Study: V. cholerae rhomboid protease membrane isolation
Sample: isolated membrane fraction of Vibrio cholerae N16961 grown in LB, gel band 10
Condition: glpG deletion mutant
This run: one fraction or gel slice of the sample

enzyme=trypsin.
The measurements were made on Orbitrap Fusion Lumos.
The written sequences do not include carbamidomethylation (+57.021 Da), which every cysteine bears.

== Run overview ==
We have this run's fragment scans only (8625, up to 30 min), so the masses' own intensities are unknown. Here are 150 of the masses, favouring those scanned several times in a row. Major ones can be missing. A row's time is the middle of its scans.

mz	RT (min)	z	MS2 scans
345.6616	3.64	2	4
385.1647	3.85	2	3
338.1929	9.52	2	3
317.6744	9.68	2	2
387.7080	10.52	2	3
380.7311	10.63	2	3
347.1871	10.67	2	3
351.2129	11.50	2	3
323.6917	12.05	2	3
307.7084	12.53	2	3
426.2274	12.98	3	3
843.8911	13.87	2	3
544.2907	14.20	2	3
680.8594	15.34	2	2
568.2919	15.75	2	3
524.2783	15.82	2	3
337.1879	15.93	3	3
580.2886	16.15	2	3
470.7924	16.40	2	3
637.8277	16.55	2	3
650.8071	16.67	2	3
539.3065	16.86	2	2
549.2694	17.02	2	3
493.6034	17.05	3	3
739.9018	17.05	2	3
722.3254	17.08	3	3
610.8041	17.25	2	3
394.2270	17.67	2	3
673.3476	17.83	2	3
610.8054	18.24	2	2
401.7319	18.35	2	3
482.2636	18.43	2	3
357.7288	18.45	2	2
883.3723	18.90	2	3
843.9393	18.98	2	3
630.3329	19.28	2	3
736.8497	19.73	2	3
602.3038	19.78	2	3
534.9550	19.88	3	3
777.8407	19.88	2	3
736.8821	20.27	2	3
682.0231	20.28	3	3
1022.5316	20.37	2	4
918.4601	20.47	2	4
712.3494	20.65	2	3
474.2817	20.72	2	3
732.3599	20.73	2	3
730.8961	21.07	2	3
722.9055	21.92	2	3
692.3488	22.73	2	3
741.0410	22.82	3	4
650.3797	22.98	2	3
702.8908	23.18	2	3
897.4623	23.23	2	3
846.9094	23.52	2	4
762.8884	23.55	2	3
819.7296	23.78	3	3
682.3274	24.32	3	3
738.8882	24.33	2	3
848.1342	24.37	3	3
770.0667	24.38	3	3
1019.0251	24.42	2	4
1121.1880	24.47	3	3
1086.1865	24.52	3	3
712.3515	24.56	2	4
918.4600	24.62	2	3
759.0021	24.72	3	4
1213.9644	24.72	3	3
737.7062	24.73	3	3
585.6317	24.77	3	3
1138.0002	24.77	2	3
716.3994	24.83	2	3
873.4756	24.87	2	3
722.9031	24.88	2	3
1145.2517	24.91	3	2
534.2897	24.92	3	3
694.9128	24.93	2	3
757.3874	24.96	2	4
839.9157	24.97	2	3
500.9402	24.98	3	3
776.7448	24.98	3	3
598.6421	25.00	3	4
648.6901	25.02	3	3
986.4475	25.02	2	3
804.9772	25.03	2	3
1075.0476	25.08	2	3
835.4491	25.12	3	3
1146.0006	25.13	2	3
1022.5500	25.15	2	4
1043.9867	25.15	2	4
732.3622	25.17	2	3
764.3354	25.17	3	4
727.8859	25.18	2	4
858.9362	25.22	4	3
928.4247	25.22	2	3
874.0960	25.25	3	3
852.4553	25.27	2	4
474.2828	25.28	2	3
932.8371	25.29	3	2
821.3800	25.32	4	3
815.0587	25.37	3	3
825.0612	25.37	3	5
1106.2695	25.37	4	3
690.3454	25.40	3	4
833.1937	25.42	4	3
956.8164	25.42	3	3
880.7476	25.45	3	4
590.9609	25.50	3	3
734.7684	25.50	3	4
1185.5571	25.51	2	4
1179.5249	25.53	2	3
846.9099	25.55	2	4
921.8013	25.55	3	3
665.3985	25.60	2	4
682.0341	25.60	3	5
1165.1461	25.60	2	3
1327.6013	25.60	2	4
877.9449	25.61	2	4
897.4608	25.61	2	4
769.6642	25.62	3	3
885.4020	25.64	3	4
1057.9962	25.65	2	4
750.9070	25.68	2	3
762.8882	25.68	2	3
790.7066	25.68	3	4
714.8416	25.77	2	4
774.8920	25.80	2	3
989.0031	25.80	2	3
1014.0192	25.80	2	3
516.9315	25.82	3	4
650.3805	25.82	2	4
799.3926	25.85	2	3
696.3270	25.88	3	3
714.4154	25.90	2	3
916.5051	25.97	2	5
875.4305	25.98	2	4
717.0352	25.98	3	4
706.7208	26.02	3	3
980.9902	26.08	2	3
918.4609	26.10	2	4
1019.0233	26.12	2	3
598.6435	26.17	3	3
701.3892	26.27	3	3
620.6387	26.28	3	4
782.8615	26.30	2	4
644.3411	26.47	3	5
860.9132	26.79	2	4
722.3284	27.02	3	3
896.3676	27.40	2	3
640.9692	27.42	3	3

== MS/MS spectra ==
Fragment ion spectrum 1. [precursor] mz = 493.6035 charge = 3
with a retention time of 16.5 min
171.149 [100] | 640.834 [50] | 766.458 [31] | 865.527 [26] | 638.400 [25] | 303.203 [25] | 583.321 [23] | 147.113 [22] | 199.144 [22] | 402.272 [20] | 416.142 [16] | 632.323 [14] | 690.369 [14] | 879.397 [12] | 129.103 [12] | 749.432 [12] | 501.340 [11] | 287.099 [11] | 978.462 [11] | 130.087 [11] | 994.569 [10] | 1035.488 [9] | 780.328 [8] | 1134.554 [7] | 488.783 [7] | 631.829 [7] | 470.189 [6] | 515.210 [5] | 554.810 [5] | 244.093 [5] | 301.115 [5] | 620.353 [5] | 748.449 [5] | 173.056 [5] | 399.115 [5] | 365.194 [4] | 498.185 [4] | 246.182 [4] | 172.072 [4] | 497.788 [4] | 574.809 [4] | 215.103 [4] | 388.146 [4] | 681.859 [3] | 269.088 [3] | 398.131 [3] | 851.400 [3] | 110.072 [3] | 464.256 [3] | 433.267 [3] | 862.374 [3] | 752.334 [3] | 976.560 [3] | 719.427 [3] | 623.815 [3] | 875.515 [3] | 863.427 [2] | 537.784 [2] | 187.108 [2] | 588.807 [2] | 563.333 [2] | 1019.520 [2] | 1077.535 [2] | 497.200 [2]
Fragment ions: immonium H = 110.07, y1-H2O = 129.10, y1-NH3 = 130.09, y1 = 147.11, a2 = 171.15, int(GN) = 172.07, int(DG) = 173.06, int(VD-CO) = 187.11, b2 = 199.14, int(VD) = 215.10, int(NE) = 244.09, y2 = 246.18, int(DGN) = 287.10, int(GNE) = 301.12, y3 = 303.20, int(VQH) = 365.19, y4 = 402.27, int(DGNE) = 416.14, y8++ = 433.27, y9-H2O++ = 488.78, y9++ = 497.79, y5 = 501.34, y10++ = 554.81, y11-NH3++ = 574.81, y11++ = 583.32, b11++ = 588.81, y12-H2O++ = 631.83, y12-NH3++ = 632.32, y6 = 638.40, y12++ = 640.83, y13-NH3++ = 681.86, y13++ = 690.37, y7-NH3 = 749.43, y7 = 766.46, y8 = 865.53, y9-H2O = 976.56, b9 = 978.46, y9 = 994.57, b10 = 1077.54
Proposed sequence: VVDGNEVQHVVGVK
ID confidence: 99%
Protein: Ubiquinol--cytochrome c reductase, cytochrome c1 (VC_0575, Q9KUE6)

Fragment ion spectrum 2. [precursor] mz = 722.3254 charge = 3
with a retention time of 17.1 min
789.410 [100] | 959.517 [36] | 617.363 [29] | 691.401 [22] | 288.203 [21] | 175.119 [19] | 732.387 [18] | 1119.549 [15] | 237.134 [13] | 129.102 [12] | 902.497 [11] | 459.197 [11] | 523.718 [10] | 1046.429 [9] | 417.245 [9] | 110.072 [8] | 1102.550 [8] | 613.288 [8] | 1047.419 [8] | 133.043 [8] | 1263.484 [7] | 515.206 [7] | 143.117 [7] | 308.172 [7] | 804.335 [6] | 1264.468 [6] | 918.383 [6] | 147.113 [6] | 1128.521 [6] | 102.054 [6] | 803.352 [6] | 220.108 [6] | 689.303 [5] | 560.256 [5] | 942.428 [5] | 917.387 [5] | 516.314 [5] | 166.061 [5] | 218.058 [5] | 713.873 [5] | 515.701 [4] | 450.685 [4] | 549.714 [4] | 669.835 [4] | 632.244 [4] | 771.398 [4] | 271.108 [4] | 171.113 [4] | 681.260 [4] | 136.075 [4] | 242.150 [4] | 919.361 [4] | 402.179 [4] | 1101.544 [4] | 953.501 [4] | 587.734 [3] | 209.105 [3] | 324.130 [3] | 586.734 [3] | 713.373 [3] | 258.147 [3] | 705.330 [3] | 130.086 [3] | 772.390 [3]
Fragment ions: immonium E = 102.05, immonium H = 110.07, immonium C(cam) = 133.04, int(GI-CO) = 143.12, int(GI) = 171.11, y1 = 175.12, int(HA) = 209.11, int(CG) = 218.06, b2 = 237.13, y2 = 288.20, b3 = 308.17, int(AHD) = 324.13, b7++ = 402.18, y3 = 417.25, b8-NH3++ = 450.69, b8++ = 459.20, b9-NH3++ = 515.21, y4 = 516.31, b9++ = 523.72, b5 = 560.26, y5 = 617.36, b11++ = 632.24, b6 = 689.30, y6 = 732.39, y7-H2O = 771.40, y7-NH3 = 772.39, y7 = 789.41, y8 = 902.50, b8 = 917.39, y9 = 959.52, b9 = 1046.43, y10-H2O = 1101.54, y10 = 1119.55, b11 = 1263.48
Proposed sequence: VHAHDENNECGIGDTVEIR
ID confidence: 99%
Protein: Small ribosomal subunit protein uS17 (rpsQ, Q9KNZ3)

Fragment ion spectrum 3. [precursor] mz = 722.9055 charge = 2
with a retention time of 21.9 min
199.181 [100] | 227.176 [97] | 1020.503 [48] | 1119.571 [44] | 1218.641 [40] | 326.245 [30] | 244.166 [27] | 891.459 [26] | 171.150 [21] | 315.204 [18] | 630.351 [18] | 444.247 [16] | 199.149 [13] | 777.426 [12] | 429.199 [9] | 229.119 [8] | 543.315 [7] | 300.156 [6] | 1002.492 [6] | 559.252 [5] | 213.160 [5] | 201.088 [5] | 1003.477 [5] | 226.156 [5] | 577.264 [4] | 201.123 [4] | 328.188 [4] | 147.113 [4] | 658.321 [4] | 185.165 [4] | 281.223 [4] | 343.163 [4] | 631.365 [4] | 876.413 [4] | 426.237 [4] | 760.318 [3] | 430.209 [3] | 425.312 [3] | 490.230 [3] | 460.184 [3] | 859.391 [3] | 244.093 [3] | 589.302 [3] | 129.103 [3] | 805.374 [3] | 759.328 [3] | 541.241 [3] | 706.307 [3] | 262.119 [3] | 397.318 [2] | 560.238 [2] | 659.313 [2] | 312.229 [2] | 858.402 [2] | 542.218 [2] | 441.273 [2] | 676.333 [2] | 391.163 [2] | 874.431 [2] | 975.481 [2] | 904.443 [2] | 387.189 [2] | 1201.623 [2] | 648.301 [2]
Fragment ions: y1-H2O = 129.10, y1 = 147.11, int(IV-CO) = 185.17, a2 = 199.18, int(EA) = 201.09, int(VE-CO) = 201.12, int(IV) = 213.16, y2-H2O = 226.16, b2 = 227.18, int(VE) = 229.12, int(EN) = 244.09, y2 = 244.17, int(NF) = 262.12, int(VEA) = 300.16, int(IVV) = 312.23, y3 = 315.20, b3 = 326.25, int(VVE) = 328.19, int(VEN) = 343.16, int(SVEA) = 387.19, int(ENF) = 391.16, a4 = 397.32, b4 = 425.31, y4-H2O = 426.24, int(IVVE) = 441.27, y4 = 444.25, int(VENF) = 490.23, y5 = 543.32, y6 = 630.35, y8-NH3 = 874.43, y8 = 891.46, y9-H2O = 1002.49, y9-NH3 = 1003.48, y9 = 1020.50, y10 = 1119.57, y11 = 1218.64
Proposed sequence: LIVVENFSVEAPK
ID confidence: 99%
Protein: Large ribosomal subunit protein uL4 (rplD, Q9KNY5)

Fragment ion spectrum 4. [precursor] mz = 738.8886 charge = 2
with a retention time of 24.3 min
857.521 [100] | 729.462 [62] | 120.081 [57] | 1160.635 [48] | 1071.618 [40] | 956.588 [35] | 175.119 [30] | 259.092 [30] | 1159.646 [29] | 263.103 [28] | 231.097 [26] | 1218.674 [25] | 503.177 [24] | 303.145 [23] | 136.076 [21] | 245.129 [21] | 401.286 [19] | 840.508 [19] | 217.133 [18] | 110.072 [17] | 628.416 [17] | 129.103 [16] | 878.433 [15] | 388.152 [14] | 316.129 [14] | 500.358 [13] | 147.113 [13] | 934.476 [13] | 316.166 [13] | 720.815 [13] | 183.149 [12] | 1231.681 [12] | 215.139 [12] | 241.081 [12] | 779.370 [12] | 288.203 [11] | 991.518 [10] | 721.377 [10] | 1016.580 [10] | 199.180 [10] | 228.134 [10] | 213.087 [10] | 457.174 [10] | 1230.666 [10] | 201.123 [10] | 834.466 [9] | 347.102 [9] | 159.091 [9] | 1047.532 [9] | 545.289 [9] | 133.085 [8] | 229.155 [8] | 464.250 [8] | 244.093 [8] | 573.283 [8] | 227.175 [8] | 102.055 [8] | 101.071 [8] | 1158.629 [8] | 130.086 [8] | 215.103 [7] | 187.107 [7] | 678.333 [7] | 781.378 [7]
Fragment ions: immonium Q = 101.07, a1 = 102.06, immonium F = 120.08, y1 = 175.12, int(DV-CO) = 187.11, int(LL-CO) = 199.18, int(DV) = 215.10, int(LL) = 227.18, int(VQ) = 228.13, a2 = 231.10, b2-H2O = 241.08, b2 = 259.09, int(FD) = 263.10, y2 = 288.20, b3-H2O = 388.15, y3 = 401.29, y4 = 500.36, b4-H2O = 503.18, y5 = 628.42, y6 = 729.46, y7 = 857.52, y8 = 956.59, y9 = 1071.62, y10 = 1218.67
Proposed sequence: EEFDVQTQVLLR
ID confidence: 99%
Protein: Ubiquinone biosynthesis accessory factor UbiK (ubiK, Q9KVI3)

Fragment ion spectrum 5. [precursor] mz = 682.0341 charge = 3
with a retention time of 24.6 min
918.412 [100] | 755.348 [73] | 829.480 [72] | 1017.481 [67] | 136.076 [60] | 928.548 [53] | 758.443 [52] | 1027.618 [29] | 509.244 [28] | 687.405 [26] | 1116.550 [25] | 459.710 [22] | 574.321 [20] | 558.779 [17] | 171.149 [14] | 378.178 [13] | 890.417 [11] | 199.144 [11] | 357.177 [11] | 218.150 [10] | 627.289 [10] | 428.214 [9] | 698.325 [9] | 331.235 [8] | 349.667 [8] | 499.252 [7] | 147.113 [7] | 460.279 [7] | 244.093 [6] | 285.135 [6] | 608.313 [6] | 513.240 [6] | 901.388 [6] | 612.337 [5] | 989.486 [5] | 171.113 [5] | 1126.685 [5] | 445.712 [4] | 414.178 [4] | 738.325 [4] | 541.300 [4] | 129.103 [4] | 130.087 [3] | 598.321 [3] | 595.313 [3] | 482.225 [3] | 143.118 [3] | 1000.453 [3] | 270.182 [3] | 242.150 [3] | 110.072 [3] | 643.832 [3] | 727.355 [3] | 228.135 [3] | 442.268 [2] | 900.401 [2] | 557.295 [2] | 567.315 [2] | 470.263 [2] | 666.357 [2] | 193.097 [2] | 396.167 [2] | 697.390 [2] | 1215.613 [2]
Fragment ions: immonium H = 110.07, y1-H2O = 129.10, y1-NH3 = 130.09, immonium Y = 136.08, int(VA-CO) = 143.12, y1 = 147.11, int(VA) = 171.11, int(VV-CO) = 171.15, int(VV) = 199.14, y2 = 218.15, int(LN) = 228.14, int(VAA) = 242.15, int(NE) = 244.09, int(VVA) = 270.18, b2 = 285.14, y3 = 331.24, b6++ = 349.67, int(LNE) = 357.18, b7++ = 378.18, b3-H2O = 396.17, b3 = 414.18, int(ALNE) = 428.21, y4-H2O = 442.27, b8++ = 459.71, y4 = 460.28, int(LNEL) = 470.26, b9++ = 509.24, y5-NH3 = 557.30, b10++ = 558.78, y5 = 574.32, b11++ = 608.31, b5 = 627.29, b12++ = 643.83, y6 = 687.41, b6 = 698.33, a7 = 727.36, b7-NH3 = 738.33, b7 = 755.35, y7 = 758.44, y8 = 829.48, a8 = 890.42, b8-H2O = 900.40, b8-NH3 = 901.39, b8 = 918.41, y9 = 928.55, a9 = 989.49, b9-NH3 = 1000.45, b9 = 1017.48, y10 = 1027.62, b10 = 1116.55, y11 = 1126.69, b11 = 1215.61
Proposed sequence: HFEVNAGYVVVAALNELAK
ID confidence: 99%
Protein: Pyruvate dehydrogenase E1 component (VC_2414, Q9KPF4)

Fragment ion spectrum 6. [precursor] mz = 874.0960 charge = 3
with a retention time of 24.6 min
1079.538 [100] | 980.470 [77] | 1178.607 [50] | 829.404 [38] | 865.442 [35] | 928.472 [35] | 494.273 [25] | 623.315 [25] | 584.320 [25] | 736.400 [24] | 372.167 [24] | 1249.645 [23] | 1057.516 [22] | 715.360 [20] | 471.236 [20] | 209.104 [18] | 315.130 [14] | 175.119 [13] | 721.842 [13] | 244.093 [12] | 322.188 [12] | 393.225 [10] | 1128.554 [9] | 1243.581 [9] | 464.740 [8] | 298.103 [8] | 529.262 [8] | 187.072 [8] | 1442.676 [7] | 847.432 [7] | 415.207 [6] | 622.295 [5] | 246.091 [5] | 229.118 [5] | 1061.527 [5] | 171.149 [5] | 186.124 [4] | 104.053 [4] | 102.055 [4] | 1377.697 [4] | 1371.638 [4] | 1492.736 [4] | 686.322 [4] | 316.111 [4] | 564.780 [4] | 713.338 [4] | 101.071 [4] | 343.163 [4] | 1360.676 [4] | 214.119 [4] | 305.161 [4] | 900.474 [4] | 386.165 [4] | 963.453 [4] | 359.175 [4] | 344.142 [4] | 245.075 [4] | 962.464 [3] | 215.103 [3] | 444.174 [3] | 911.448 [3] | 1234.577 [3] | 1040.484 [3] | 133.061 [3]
Fragment ions: immonium Q = 101.07, immonium E = 102.06, immonium M = 104.05, y1 = 175.12, int(NV-CO) = 186.12, int(AD) = 187.07, b2 = 209.10, int(NV) = 214.12, int(VD) = 215.10, int(VE) = 229.12, int(DQ) = 244.09, int(DE) = 245.08, int(MN) = 246.09, y2-NH3 = 305.16, int(ADQ) = 315.13, y2 = 322.19, int(NVE) = 343.16, int(LMN) = 359.18, b3 = 372.17, int(ADQA) = 386.17, y3 = 393.23, b7++ = 415.21, int(EADQ) = 444.17, b8++ = 464.74, b4 = 471.24, y4 = 494.27, b9++ = 529.26, b10++ = 564.78, b5 = 584.32, b11++ = 622.30, y5 = 623.32, b12++ = 686.32, b6 = 715.36, b13++ = 721.84, y6 = 736.40, b7 = 829.40, y7-H2O = 847.43, y7 = 865.44, a8 = 900.47, b8-NH3 = 911.45, b8 = 928.47, y8-H2O = 962.46, y8 = 980.47, b9-NH3 = 1040.48, b9 = 1057.52, y9-H2O = 1061.53, y9 = 1079.54, b10 = 1128.55, y10 = 1178.61, b11 = 1243.58, y11 = 1249.65, y12-NH3 = 1360.68, b12 = 1371.64, y12 = 1377.70, b13 = 1442.68, y13 = 1492.74
Proposed sequence: AHYVLMNVEADQAVVDELETAFR
ID confidence: 99%
Protein: Small ribosomal subunit protein bS6 (rpsF, Q9KUZ2)

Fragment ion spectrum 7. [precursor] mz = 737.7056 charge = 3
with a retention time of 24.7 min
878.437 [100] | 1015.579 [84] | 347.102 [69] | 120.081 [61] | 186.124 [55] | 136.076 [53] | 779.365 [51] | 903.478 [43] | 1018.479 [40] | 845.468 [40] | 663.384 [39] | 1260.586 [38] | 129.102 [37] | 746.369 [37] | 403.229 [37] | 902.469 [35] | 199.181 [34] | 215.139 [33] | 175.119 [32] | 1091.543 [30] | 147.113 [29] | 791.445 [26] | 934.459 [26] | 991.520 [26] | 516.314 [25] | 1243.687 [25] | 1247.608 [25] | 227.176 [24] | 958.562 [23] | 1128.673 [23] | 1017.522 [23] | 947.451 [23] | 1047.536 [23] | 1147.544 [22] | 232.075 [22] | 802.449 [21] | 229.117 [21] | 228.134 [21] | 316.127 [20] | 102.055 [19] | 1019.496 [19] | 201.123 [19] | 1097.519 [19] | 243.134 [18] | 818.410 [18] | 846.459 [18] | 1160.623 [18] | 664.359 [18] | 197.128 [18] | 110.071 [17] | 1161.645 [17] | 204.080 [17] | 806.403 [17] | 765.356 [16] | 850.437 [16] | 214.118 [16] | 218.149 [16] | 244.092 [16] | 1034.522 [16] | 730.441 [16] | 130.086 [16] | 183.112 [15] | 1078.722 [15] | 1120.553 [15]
Fragment ions: immonium E = 102.06, immonium H = 110.07, immonium F = 120.08, y1-H2O = 129.10, y1-NH3 = 130.09, y1 = 147.11, y2-NH3 = 201.12, y2 = 218.15, y4 = 403.23, y5 = 516.31, y6 = 663.38, b7 = 779.37, y7 = 791.45, a8 = 850.44, b8 = 878.44, y8-H2O = 902.47, b9 = 991.52, y9 = 1034.52, y10 = 1091.54, b10 = 1120.55
Proposed sequence: LGEHNIDVLEGNEQFINAAK
ID confidence: 99%
Protein: Trypsin (P00761, Sus scrofa), a common contaminant

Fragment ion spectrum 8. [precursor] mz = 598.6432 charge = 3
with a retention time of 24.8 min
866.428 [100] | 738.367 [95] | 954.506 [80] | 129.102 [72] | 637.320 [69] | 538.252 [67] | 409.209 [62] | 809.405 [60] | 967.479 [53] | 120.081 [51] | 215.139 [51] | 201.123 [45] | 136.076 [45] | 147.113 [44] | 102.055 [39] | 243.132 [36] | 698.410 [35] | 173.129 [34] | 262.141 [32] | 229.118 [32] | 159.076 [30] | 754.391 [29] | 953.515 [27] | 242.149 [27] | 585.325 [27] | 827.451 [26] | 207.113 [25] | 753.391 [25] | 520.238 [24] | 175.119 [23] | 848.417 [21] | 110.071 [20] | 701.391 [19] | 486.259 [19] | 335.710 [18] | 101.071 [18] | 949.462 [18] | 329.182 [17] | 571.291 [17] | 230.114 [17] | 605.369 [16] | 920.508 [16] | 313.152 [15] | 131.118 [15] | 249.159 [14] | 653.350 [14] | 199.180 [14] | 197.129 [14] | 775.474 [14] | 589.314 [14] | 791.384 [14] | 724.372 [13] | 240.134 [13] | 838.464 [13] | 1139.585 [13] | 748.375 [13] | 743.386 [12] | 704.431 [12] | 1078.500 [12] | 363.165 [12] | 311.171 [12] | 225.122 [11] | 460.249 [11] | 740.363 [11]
Fragment ions: immonium E = 102.06, immonium F = 120.08, y1-H2O = 129.10, y1 = 147.11, int(TG) = 159.08, int(TV-CO) = 173.13, int(TV) = 201.12, a2 = 215.14, b2-H2O = 225.12, int(LD) = 229.12, int(TGA) = 230.11, b2 = 243.13, y2 = 262.14, int(GATV) = 329.18, y3 = 409.21, int(EKLD) = 486.26, y4-H2O = 520.24, y4 = 538.25, y5 = 637.32, b6 = 698.41, y6 = 738.37, y7 = 809.41, b7 = 827.45, y8-H2O = 848.42, y8 = 866.43, y9-H2O = 949.46, y9 = 967.48, y10-H2O = 1078.50
Proposed sequence: LEKLDVETGATVEFDK
ID confidence: 99%
Protein: Large ribosomal subunit protein bL21 (rplU, Q9KUT0)

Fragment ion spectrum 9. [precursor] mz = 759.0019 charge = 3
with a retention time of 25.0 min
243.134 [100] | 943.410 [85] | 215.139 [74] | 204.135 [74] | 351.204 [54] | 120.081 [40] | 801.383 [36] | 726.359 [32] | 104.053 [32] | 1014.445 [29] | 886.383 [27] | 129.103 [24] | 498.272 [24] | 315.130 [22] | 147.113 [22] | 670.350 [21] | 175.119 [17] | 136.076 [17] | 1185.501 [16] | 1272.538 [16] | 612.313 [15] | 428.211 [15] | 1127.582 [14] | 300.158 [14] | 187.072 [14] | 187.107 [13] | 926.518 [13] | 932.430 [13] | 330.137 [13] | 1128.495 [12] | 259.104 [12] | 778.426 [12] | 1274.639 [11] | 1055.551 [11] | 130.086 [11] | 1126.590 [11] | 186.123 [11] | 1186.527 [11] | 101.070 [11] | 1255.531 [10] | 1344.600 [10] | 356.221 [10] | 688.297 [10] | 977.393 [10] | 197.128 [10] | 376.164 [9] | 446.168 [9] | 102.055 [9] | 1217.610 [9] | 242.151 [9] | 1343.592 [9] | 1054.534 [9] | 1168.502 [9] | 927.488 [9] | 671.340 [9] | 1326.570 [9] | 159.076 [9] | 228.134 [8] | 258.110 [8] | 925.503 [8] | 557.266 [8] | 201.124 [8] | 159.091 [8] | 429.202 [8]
Fragment ions: immonium Q = 101.07, immonium E = 102.06, immonium M = 104.05, immonium F = 120.08, y1-H2O = 129.10, y1-NH3 = 130.09, y1 = 147.11, int(AS) = 159.08, y2-H2O = 186.12, int(GE) = 187.07, y2-NH3 = 187.11, y2 = 204.14, a2 = 215.14, b2 = 243.13, int(EQ) = 258.11, int(SGN) = 259.10, int(EIG) = 300.16, int(GEQ) = 315.13, y3 = 351.20, b3 = 356.22, int(NNF) = 376.16, int(IGEQ) = 428.21, int(EIGE) = 429.20, int(GEQM) = 446.17, y4 = 498.27, y5 = 612.31, b6 = 670.35, y6 = 726.36, b7 = 801.38, y7 = 886.38, b8 = 932.43, y8 = 943.41, y9 = 1014.45, y10 = 1128.50, y11-NH3 = 1168.50, y11 = 1185.50, y12-NH3 = 1255.53, y12 = 1272.54, y13-NH3 = 1326.57, y13 = 1343.59, y13 iso1 = 1344.60
Proposed sequence: LEIGEQMMASGNAGCNNFFGK
ID confidence: 99%
Protein: Heat shock protein HslJ (VC_1663, Q9KRH9)

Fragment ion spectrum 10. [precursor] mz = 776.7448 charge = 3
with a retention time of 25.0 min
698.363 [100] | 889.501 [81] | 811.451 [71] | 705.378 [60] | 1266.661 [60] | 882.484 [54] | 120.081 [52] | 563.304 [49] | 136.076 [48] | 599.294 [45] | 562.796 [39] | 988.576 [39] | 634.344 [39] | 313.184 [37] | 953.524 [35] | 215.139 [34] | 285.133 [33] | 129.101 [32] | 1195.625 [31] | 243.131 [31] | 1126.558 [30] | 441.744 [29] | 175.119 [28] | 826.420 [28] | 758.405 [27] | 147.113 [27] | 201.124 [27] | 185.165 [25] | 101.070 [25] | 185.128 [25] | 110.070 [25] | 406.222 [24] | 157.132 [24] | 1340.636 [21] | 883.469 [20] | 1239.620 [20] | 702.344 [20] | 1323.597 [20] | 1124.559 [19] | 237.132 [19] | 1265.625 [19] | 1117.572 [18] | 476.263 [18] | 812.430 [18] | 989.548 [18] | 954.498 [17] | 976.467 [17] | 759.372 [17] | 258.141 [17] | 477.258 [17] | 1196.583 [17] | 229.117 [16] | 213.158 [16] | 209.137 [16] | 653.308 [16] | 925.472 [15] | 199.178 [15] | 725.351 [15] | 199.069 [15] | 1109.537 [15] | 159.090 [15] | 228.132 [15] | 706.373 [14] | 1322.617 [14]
Fragment ions: immonium Q = 101.07, immonium H = 110.07, y1-H2O = 129.10, immonium Y = 136.08, y1 = 147.11, int(IA-CO) = 157.13, int(IA) = 185.13, int(TV) = 201.12, a2 = 209.14, int(EV) = 229.12, b2 = 237.13, y2-H2O = 258.14, b7++ = 406.22, b8++ = 441.74, y4 = 476.26, b9++ = 477.26, b11++ = 562.80, y5 = 563.30, b5 = 599.29, y6 = 634.34, b6 = 698.36, y7 = 705.38, y8-H2O = 758.41, b7 = 811.45, b16++ = 812.43, b8 = 882.48, b18++ = 883.47, y9 = 889.50, b9 = 953.52, y10 = 988.58
Proposed sequence: HVYAQVIAANGSEVIAAASTVEK
ID confidence: 99%
Protein: Large ribosomal subunit protein uL18 (rplR, Q9KP00)

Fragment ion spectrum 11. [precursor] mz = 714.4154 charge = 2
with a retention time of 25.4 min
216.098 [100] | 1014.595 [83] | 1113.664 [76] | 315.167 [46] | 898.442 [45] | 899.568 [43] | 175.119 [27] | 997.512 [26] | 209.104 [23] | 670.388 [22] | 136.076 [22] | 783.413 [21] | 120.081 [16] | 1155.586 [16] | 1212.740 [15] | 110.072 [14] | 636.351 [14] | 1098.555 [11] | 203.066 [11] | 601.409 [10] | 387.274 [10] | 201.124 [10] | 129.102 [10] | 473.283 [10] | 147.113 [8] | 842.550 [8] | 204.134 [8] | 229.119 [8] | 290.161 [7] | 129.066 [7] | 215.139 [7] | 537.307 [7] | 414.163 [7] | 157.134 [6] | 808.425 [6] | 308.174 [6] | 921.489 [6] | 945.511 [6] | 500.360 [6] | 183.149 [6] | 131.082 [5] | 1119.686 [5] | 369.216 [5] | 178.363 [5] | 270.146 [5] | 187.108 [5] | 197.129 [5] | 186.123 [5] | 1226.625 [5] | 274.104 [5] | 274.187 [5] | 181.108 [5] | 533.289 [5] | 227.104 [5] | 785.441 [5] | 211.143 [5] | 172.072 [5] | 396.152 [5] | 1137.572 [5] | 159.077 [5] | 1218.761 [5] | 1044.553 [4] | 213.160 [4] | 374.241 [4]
Fragment ions: y1 = 175.12, int(LT-H2O) = 197.13, int(IV) = 213.16, int(LT) = 215.14, b2 = 216.10, y2 = 274.19, b3 = 315.17, y3 = 387.27, y4 = 500.36, y5 = 601.41, y7 = 842.55, y8 = 899.57, y9 = 1014.60, y10 = 1113.66, y11 = 1212.74
Proposed sequence: TNVVDGQLTIIVR
ID confidence: 99%
Protein: Chemotaxis protein CheA (VC_2063, Q9KQD7)
Probably mixed in: SDAGTVDFYGQLR/2 at m/z 714.84, with b2 = 203.07, b3 = 274.10, y4 = 473.28, y5 = 636.35, y6 = 783.41, y7 = 898.44, y8 = 997.51, y9 = 1098.56, y10 = 1155.59, y11 = 1226.63

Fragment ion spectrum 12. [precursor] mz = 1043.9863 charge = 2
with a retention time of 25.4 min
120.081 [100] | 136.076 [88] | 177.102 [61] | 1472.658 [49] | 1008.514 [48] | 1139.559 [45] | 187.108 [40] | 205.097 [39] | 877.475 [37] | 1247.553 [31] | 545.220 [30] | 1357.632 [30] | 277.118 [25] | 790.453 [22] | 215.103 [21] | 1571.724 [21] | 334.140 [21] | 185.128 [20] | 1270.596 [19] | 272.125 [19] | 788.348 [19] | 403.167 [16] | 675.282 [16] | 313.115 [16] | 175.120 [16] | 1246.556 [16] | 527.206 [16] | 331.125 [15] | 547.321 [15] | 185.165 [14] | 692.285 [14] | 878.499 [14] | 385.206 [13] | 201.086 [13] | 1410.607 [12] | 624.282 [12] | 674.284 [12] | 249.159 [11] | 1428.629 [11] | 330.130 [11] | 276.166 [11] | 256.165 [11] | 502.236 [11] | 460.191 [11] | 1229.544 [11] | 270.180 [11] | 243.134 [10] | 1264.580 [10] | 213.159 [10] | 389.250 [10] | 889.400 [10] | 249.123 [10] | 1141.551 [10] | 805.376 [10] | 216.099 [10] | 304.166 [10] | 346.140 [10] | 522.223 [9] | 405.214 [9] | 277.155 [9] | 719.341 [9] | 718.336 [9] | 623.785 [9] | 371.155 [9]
Fragment ions: y1 = 175.12, b2 = 185.13, b3 = 256.17, int(AAE) = 272.13, y2 = 276.17, int(MVD) = 346.14, b4 = 385.21, y3 = 389.25, int(AAEM) = 403.17, y5 = 547.32, y8 = 790.45, y9 = 877.48, y10 = 1008.51, y11 = 1139.56, y12 = 1270.60, y13 = 1357.63, y14 = 1472.66, y15 = 1571.72
Proposed sequence: IAAEMVDSMMMSGSVSAITR
ID confidence: 99%
Protein: Penicillin-binding protein activator LpoB (VC_1894, Q9KQV4)

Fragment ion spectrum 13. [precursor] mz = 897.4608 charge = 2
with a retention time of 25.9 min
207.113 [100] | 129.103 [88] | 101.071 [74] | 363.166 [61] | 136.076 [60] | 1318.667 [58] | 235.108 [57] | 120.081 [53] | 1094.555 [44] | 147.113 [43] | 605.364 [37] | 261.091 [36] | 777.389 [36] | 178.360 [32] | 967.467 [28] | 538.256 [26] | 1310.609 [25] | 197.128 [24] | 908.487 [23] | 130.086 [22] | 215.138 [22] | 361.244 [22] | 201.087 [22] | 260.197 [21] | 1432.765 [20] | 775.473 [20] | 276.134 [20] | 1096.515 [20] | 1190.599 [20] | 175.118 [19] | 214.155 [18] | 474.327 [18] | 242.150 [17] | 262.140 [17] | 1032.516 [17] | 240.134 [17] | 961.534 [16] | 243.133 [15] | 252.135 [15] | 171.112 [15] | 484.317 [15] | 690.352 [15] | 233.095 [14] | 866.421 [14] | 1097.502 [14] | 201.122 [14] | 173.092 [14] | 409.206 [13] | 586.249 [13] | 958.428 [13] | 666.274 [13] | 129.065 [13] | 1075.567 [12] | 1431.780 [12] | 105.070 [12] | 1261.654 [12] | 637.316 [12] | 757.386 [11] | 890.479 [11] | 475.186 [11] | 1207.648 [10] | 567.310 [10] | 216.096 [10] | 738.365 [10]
Fragment ions: immonium Q = 101.07, immonium F = 120.08, y1-H2O = 129.10, y1-NH3 = 130.09, y1 = 147.11, a2 = 207.11, b2 = 235.11, int(IGA) = 242.15, y2 = 260.20, y3 = 361.24, b3 = 363.17, y4 = 474.33, y5 = 605.36, y7 = 775.47, y9 = 961.53, y10 = 1075.57, y11 = 1190.60, y12 = 1261.65, y13 = 1318.67
Proposed sequence: SFQIGADNGEAVMLTLK
ID confidence: 99%
Protein: Flagellin D (flaD, P0C6C6)
Probably mixed in: MEVDLLWNGGIGTYVK/2 at m/z 897.96, with b2 = 261.09, b4 = 475.19, y5 = 567.31, y9 = 908.49, y10 = 1094.56, y11 = 1207.65

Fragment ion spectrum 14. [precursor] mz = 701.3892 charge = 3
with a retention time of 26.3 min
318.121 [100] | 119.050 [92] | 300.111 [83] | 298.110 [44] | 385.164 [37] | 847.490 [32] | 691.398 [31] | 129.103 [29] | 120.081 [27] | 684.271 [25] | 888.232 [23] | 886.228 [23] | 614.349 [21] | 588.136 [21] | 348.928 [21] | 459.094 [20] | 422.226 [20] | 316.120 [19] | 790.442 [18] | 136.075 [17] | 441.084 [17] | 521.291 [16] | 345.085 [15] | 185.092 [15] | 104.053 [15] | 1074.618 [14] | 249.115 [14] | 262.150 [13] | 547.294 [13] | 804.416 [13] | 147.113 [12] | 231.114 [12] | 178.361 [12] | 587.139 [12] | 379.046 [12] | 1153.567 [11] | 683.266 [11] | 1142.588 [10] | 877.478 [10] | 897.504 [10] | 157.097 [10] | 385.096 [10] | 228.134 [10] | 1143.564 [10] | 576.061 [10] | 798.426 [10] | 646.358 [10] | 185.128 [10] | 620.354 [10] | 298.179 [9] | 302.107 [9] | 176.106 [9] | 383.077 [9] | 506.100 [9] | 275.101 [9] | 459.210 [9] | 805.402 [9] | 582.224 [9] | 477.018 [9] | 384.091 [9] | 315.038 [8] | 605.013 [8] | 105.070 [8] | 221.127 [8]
Fragment ions: immonium M = 104.05, b2++ = 129.10, y1 = 147.11, y4 = 422.23, y5 = 521.29, b5 = 614.35, y6 = 620.35, y7 = 691.40, b7 = 798.43, y9 = 847.49, b8 = 897.50, y12 = 1074.62, b11 = 1142.59
Proposed sequence: KKDELPSVMGGLGVAVVSTSK
ID confidence: 99%
Protein: Small ribosomal subunit protein uS8 (rpsH, Q9KNZ8)

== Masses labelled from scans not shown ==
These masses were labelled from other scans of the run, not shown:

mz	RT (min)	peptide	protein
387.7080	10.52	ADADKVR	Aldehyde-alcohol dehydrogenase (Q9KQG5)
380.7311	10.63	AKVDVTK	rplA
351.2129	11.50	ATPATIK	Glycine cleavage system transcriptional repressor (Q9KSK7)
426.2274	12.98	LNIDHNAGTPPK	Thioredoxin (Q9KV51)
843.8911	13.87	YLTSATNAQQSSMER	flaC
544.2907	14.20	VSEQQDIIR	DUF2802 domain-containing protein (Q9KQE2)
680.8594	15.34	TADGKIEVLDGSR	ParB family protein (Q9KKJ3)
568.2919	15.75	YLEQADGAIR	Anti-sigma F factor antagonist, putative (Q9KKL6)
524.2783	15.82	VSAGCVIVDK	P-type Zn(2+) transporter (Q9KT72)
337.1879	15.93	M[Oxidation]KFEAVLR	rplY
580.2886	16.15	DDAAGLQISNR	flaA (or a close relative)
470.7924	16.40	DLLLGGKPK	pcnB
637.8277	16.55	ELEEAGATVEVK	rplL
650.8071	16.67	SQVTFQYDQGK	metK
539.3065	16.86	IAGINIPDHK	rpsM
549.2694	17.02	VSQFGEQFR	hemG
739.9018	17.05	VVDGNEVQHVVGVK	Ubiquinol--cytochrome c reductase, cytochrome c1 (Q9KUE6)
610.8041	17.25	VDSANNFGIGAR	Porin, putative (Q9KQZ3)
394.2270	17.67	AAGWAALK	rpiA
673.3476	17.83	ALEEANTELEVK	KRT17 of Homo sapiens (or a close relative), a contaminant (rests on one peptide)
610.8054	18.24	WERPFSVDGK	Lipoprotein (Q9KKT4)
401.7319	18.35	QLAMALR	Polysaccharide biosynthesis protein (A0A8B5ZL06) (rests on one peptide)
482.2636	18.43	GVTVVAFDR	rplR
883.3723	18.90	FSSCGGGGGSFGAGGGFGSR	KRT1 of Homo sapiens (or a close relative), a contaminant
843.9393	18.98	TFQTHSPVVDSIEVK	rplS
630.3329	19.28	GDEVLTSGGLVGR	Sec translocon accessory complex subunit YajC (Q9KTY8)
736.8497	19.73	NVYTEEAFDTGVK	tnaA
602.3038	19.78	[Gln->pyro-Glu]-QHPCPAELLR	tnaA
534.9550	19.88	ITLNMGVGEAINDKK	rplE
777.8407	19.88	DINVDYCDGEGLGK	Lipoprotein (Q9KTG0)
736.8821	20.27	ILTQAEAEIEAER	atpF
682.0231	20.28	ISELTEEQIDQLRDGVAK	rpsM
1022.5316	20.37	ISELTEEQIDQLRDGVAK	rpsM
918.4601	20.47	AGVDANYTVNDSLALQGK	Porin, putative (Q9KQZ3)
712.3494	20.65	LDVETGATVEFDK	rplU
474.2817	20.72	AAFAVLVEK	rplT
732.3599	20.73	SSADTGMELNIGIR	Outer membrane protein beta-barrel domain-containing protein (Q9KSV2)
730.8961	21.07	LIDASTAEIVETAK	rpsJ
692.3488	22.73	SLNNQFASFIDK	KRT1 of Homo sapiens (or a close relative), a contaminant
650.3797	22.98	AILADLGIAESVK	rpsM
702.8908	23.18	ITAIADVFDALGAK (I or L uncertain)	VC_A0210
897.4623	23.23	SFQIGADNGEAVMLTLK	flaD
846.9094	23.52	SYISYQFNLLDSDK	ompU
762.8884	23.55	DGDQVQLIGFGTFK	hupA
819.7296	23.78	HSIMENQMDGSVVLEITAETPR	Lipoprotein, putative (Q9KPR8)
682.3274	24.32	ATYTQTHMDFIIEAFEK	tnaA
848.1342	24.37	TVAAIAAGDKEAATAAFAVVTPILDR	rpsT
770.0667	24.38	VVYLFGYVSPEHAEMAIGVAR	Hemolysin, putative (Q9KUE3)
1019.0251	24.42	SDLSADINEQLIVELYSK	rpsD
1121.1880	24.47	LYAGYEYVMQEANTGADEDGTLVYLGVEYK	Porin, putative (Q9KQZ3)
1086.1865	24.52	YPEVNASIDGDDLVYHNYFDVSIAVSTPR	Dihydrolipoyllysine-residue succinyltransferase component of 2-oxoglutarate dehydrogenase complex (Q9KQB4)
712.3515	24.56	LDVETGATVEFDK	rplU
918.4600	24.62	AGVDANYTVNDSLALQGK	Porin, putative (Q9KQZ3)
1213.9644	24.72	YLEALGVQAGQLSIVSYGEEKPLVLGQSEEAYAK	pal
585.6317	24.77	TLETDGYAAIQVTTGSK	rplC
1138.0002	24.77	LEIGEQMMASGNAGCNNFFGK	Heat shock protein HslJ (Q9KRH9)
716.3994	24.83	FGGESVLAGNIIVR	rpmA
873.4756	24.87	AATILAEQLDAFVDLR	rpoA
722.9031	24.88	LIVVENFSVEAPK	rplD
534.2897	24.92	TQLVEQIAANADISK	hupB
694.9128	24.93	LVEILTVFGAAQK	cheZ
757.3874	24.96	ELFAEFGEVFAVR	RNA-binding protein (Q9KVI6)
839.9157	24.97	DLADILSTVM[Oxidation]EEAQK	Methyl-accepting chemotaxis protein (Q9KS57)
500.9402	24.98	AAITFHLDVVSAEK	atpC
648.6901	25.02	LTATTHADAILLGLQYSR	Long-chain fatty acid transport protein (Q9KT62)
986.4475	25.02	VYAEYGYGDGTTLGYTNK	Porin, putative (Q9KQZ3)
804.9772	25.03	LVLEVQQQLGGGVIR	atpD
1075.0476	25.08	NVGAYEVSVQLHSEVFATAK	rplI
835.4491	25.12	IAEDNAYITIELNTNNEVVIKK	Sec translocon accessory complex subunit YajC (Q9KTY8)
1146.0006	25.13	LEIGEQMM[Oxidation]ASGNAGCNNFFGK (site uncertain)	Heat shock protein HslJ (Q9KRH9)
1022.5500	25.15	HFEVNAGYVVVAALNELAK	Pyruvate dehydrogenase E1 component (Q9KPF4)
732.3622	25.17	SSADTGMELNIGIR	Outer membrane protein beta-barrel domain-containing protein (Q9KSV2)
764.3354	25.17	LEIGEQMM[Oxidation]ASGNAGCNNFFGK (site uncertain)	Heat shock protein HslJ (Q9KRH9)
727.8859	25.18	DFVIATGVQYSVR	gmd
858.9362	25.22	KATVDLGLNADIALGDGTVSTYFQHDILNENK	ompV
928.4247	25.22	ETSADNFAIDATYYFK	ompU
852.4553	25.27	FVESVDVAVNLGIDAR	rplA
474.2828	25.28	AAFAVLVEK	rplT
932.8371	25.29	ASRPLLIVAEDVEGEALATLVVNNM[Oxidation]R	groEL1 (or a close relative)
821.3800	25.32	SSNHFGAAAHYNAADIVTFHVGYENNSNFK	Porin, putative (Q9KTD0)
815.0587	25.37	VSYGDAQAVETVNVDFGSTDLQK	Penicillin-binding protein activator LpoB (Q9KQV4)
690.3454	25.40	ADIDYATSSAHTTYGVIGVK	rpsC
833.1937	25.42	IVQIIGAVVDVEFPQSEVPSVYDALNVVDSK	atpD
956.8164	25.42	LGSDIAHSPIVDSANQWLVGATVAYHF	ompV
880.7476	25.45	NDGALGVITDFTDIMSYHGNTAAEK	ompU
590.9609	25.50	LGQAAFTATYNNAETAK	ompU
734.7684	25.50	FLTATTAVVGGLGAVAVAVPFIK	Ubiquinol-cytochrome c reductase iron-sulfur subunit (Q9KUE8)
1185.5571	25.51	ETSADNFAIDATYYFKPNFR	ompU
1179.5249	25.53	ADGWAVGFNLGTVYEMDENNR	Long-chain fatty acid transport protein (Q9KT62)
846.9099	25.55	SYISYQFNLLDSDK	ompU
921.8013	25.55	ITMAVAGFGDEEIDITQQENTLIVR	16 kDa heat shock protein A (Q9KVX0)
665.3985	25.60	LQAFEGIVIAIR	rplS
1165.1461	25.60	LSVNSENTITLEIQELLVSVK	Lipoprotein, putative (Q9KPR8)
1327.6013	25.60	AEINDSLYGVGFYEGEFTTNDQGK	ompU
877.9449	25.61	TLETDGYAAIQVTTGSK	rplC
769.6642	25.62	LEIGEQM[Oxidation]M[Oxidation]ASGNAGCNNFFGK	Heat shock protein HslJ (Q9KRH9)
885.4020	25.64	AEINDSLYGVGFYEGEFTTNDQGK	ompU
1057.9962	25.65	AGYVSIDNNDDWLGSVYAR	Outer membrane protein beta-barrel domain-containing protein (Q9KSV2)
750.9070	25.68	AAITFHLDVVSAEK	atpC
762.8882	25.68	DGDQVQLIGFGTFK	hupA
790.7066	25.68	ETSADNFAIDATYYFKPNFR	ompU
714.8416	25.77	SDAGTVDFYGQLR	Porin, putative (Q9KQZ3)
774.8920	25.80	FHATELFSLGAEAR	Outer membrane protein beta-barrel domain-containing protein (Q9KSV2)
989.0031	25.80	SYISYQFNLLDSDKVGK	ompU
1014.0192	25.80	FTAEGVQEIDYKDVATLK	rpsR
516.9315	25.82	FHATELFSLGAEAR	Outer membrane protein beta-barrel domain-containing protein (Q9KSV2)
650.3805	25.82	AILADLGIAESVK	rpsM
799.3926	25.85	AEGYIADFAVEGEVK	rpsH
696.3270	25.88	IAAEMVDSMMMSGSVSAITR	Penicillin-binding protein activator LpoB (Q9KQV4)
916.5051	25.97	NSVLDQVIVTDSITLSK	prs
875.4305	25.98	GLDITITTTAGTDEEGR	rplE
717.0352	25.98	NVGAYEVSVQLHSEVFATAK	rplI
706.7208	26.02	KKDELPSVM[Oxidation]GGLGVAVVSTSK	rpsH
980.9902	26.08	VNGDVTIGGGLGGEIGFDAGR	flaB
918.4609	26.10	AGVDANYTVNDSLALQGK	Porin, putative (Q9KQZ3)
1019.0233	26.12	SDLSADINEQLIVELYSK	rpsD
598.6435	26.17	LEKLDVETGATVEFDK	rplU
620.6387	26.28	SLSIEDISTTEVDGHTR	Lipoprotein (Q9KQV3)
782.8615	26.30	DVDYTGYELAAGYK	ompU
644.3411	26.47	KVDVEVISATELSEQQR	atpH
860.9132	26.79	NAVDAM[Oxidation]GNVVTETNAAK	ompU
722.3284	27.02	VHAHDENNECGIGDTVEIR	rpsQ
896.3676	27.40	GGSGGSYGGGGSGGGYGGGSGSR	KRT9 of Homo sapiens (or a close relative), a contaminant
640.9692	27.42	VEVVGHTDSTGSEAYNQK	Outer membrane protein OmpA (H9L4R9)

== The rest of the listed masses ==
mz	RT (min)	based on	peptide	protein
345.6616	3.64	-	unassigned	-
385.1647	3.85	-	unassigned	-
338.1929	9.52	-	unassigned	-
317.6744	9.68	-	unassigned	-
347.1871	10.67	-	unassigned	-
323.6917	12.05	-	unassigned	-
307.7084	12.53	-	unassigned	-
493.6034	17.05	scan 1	VVDGNEVQHVVGVK	Ubiquinol--cytochrome c reductase, cytochrome c1 (Q9KUE6)
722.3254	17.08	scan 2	VHAHDENNECGIGDTVEIR	rpsQ
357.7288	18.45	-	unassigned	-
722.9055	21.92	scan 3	LIVVENFSVEAPK	rplD
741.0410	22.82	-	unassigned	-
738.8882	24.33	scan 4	EEFDVQTQVLLR	ubiK
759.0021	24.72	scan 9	LEIGEQMMASGNAGCNNFFGK	Heat shock protein HslJ (Q9KRH9)
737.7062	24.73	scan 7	LGEHNIDVLEGNEQFINAAK	Trypsin (P00761) of Sus scrofa, a contaminant
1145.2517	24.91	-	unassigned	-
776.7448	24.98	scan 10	HVYAQVIAANGSEVIAAASTVEK	rplR
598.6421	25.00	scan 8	LEKLDVETGATVEFDK	rplU
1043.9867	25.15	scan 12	IAAEMVDSMMMSGSVSAITR	Penicillin-binding protein activator LpoB (Q9KQV4)
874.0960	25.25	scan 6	AHYVLMNVEADQAVVDELETAFR	rpsF
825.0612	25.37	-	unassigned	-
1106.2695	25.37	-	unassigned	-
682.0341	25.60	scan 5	HFEVNAGYVVVAALNELAK	Pyruvate dehydrogenase E1 component (Q9KPF4)
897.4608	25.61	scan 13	SFQIGADNGEAVMLTLK	flaD
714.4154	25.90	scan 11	TNVVDGQLTIIVR	Chemotaxis protein CheA (Q9KQD7)
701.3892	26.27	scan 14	KKDELPSVMGGLGVAVVSTSK	rpsH

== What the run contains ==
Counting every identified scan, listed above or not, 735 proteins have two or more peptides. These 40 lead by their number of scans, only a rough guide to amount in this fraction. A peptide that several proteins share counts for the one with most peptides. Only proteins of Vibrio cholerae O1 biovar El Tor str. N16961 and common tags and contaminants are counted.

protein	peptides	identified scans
Outer membrane protein U (ompU, P0C6Q6)	24	190
Pyruvate dehydrogenase E1 component (VC_2414, Q9KPF4)	43	72
Uncharacterized protein (VC_1492, Q9KRZ1)	52	71
Tryptophanase (tnaA, Q9KN05)	29	67
Porin, putative (VC_1854, Q9KQZ3)	15	54
Elongation factor Tu-B (tufB, Q9KUZ6) (or a close relative)	22	53
Keratin, type II cytoskeletal 1 (KRT1, P04264, Homo sapiens), a common contaminant	31	50
Ribose-phosphate pyrophosphokinase (prs, Q9KQ22)	19	47
Keratin, type I cytoskeletal 10 (KRT10, P13645, Homo sapiens), a common contaminant	32	46
Outer membrane protein beta-barrel domain-containing protein (VC_1154, Q9KSV2)	8	43
Long-chain fatty acid transport protein (VC_1043, Q9KT62)	18	42
Aldehyde-alcohol dehydrogenase (VC_2033, Q9KQG5)	28	41
Chaperonin GroEL 1 (groEL1, Q9KNR7) (or a close relative)	22	41
Small ribosomal subunit protein uS13 (rpsM, Q9KP05)	13	40
Small ribosomal subunit protein uS8 (rpsH, Q9KNZ8)	13	40
Penicillin-binding protein activator LpoB (VC_1894, Q9KQV4)	10	40
Heat shock protein HslJ (VC_1663, Q9KRH9)	6	39
ATP synthase subunit beta (atpD, Q9KNH5)	20	38
Small ribosomal subunit protein bS18 (rpsR, Q9KUZ0)	7	37
Keratin, type I cytoskeletal 9 (KRT9, P35527, Homo sapiens), a common contaminant	22	35
Dihydrolipoyllysine-residue succinyltransferase component of 2-oxoglutarate dehydrogenase complex (VC_2086, Q9KQB4)	18	35
Small ribosomal subunit protein uS2 (rpsB, Q9KPV2)	15	35
Serine/threonine kinase YeaG (VC_1872, Q9KQX5)	23	34
Large ribosomal subunit protein uL5 (rplE, Q9KNZ6)	20	34
Chemotaxis protein CheA (VC_2063, Q9KQD7)	15	34
Succinate dehydrogenase flavoprotein subunit (VC_2089, Q9KQB1)	22	33
Cell division protein FtsZ (ftsZ, Q9KPH1)	18	33
ATP synthase subunit alpha (atpA, Q9KNH3)	24	32
Keratin, type II cytoskeletal 2 epidermal (KRT2, P35908, Homo sapiens), a common contaminant	24	32
Large ribosomal subunit protein uL3 (rplC, Q9KNY4)	12	32
Small ribosomal subunit protein uS5 (rpsE, Q9KP01)	16	31
Enolase (eno, Q9KPC5)	13	31
Small ribosomal subunit protein uS10 (rpsJ, Q9KNY3)	13	31
P-type Zn(2+) transporter (VC_1033, Q9KT72)	18	30
Large ribosomal subunit protein bL20 (rplT, P0A479)	11	30
Elongation factor G 2 (fusA2, Q9KPM5)	20	29
Small ribosomal subunit protein uS3 (rpsC, Q9KNZ0)	15	29
Flagellin D (flaD, P0C6C6)	12	29
Outer membrane protein OmpV (ompV, P06111)	12	29
Ubiquinone biosynthesis accessory factor UbiK (ubiK, Q9KVI3)	10	29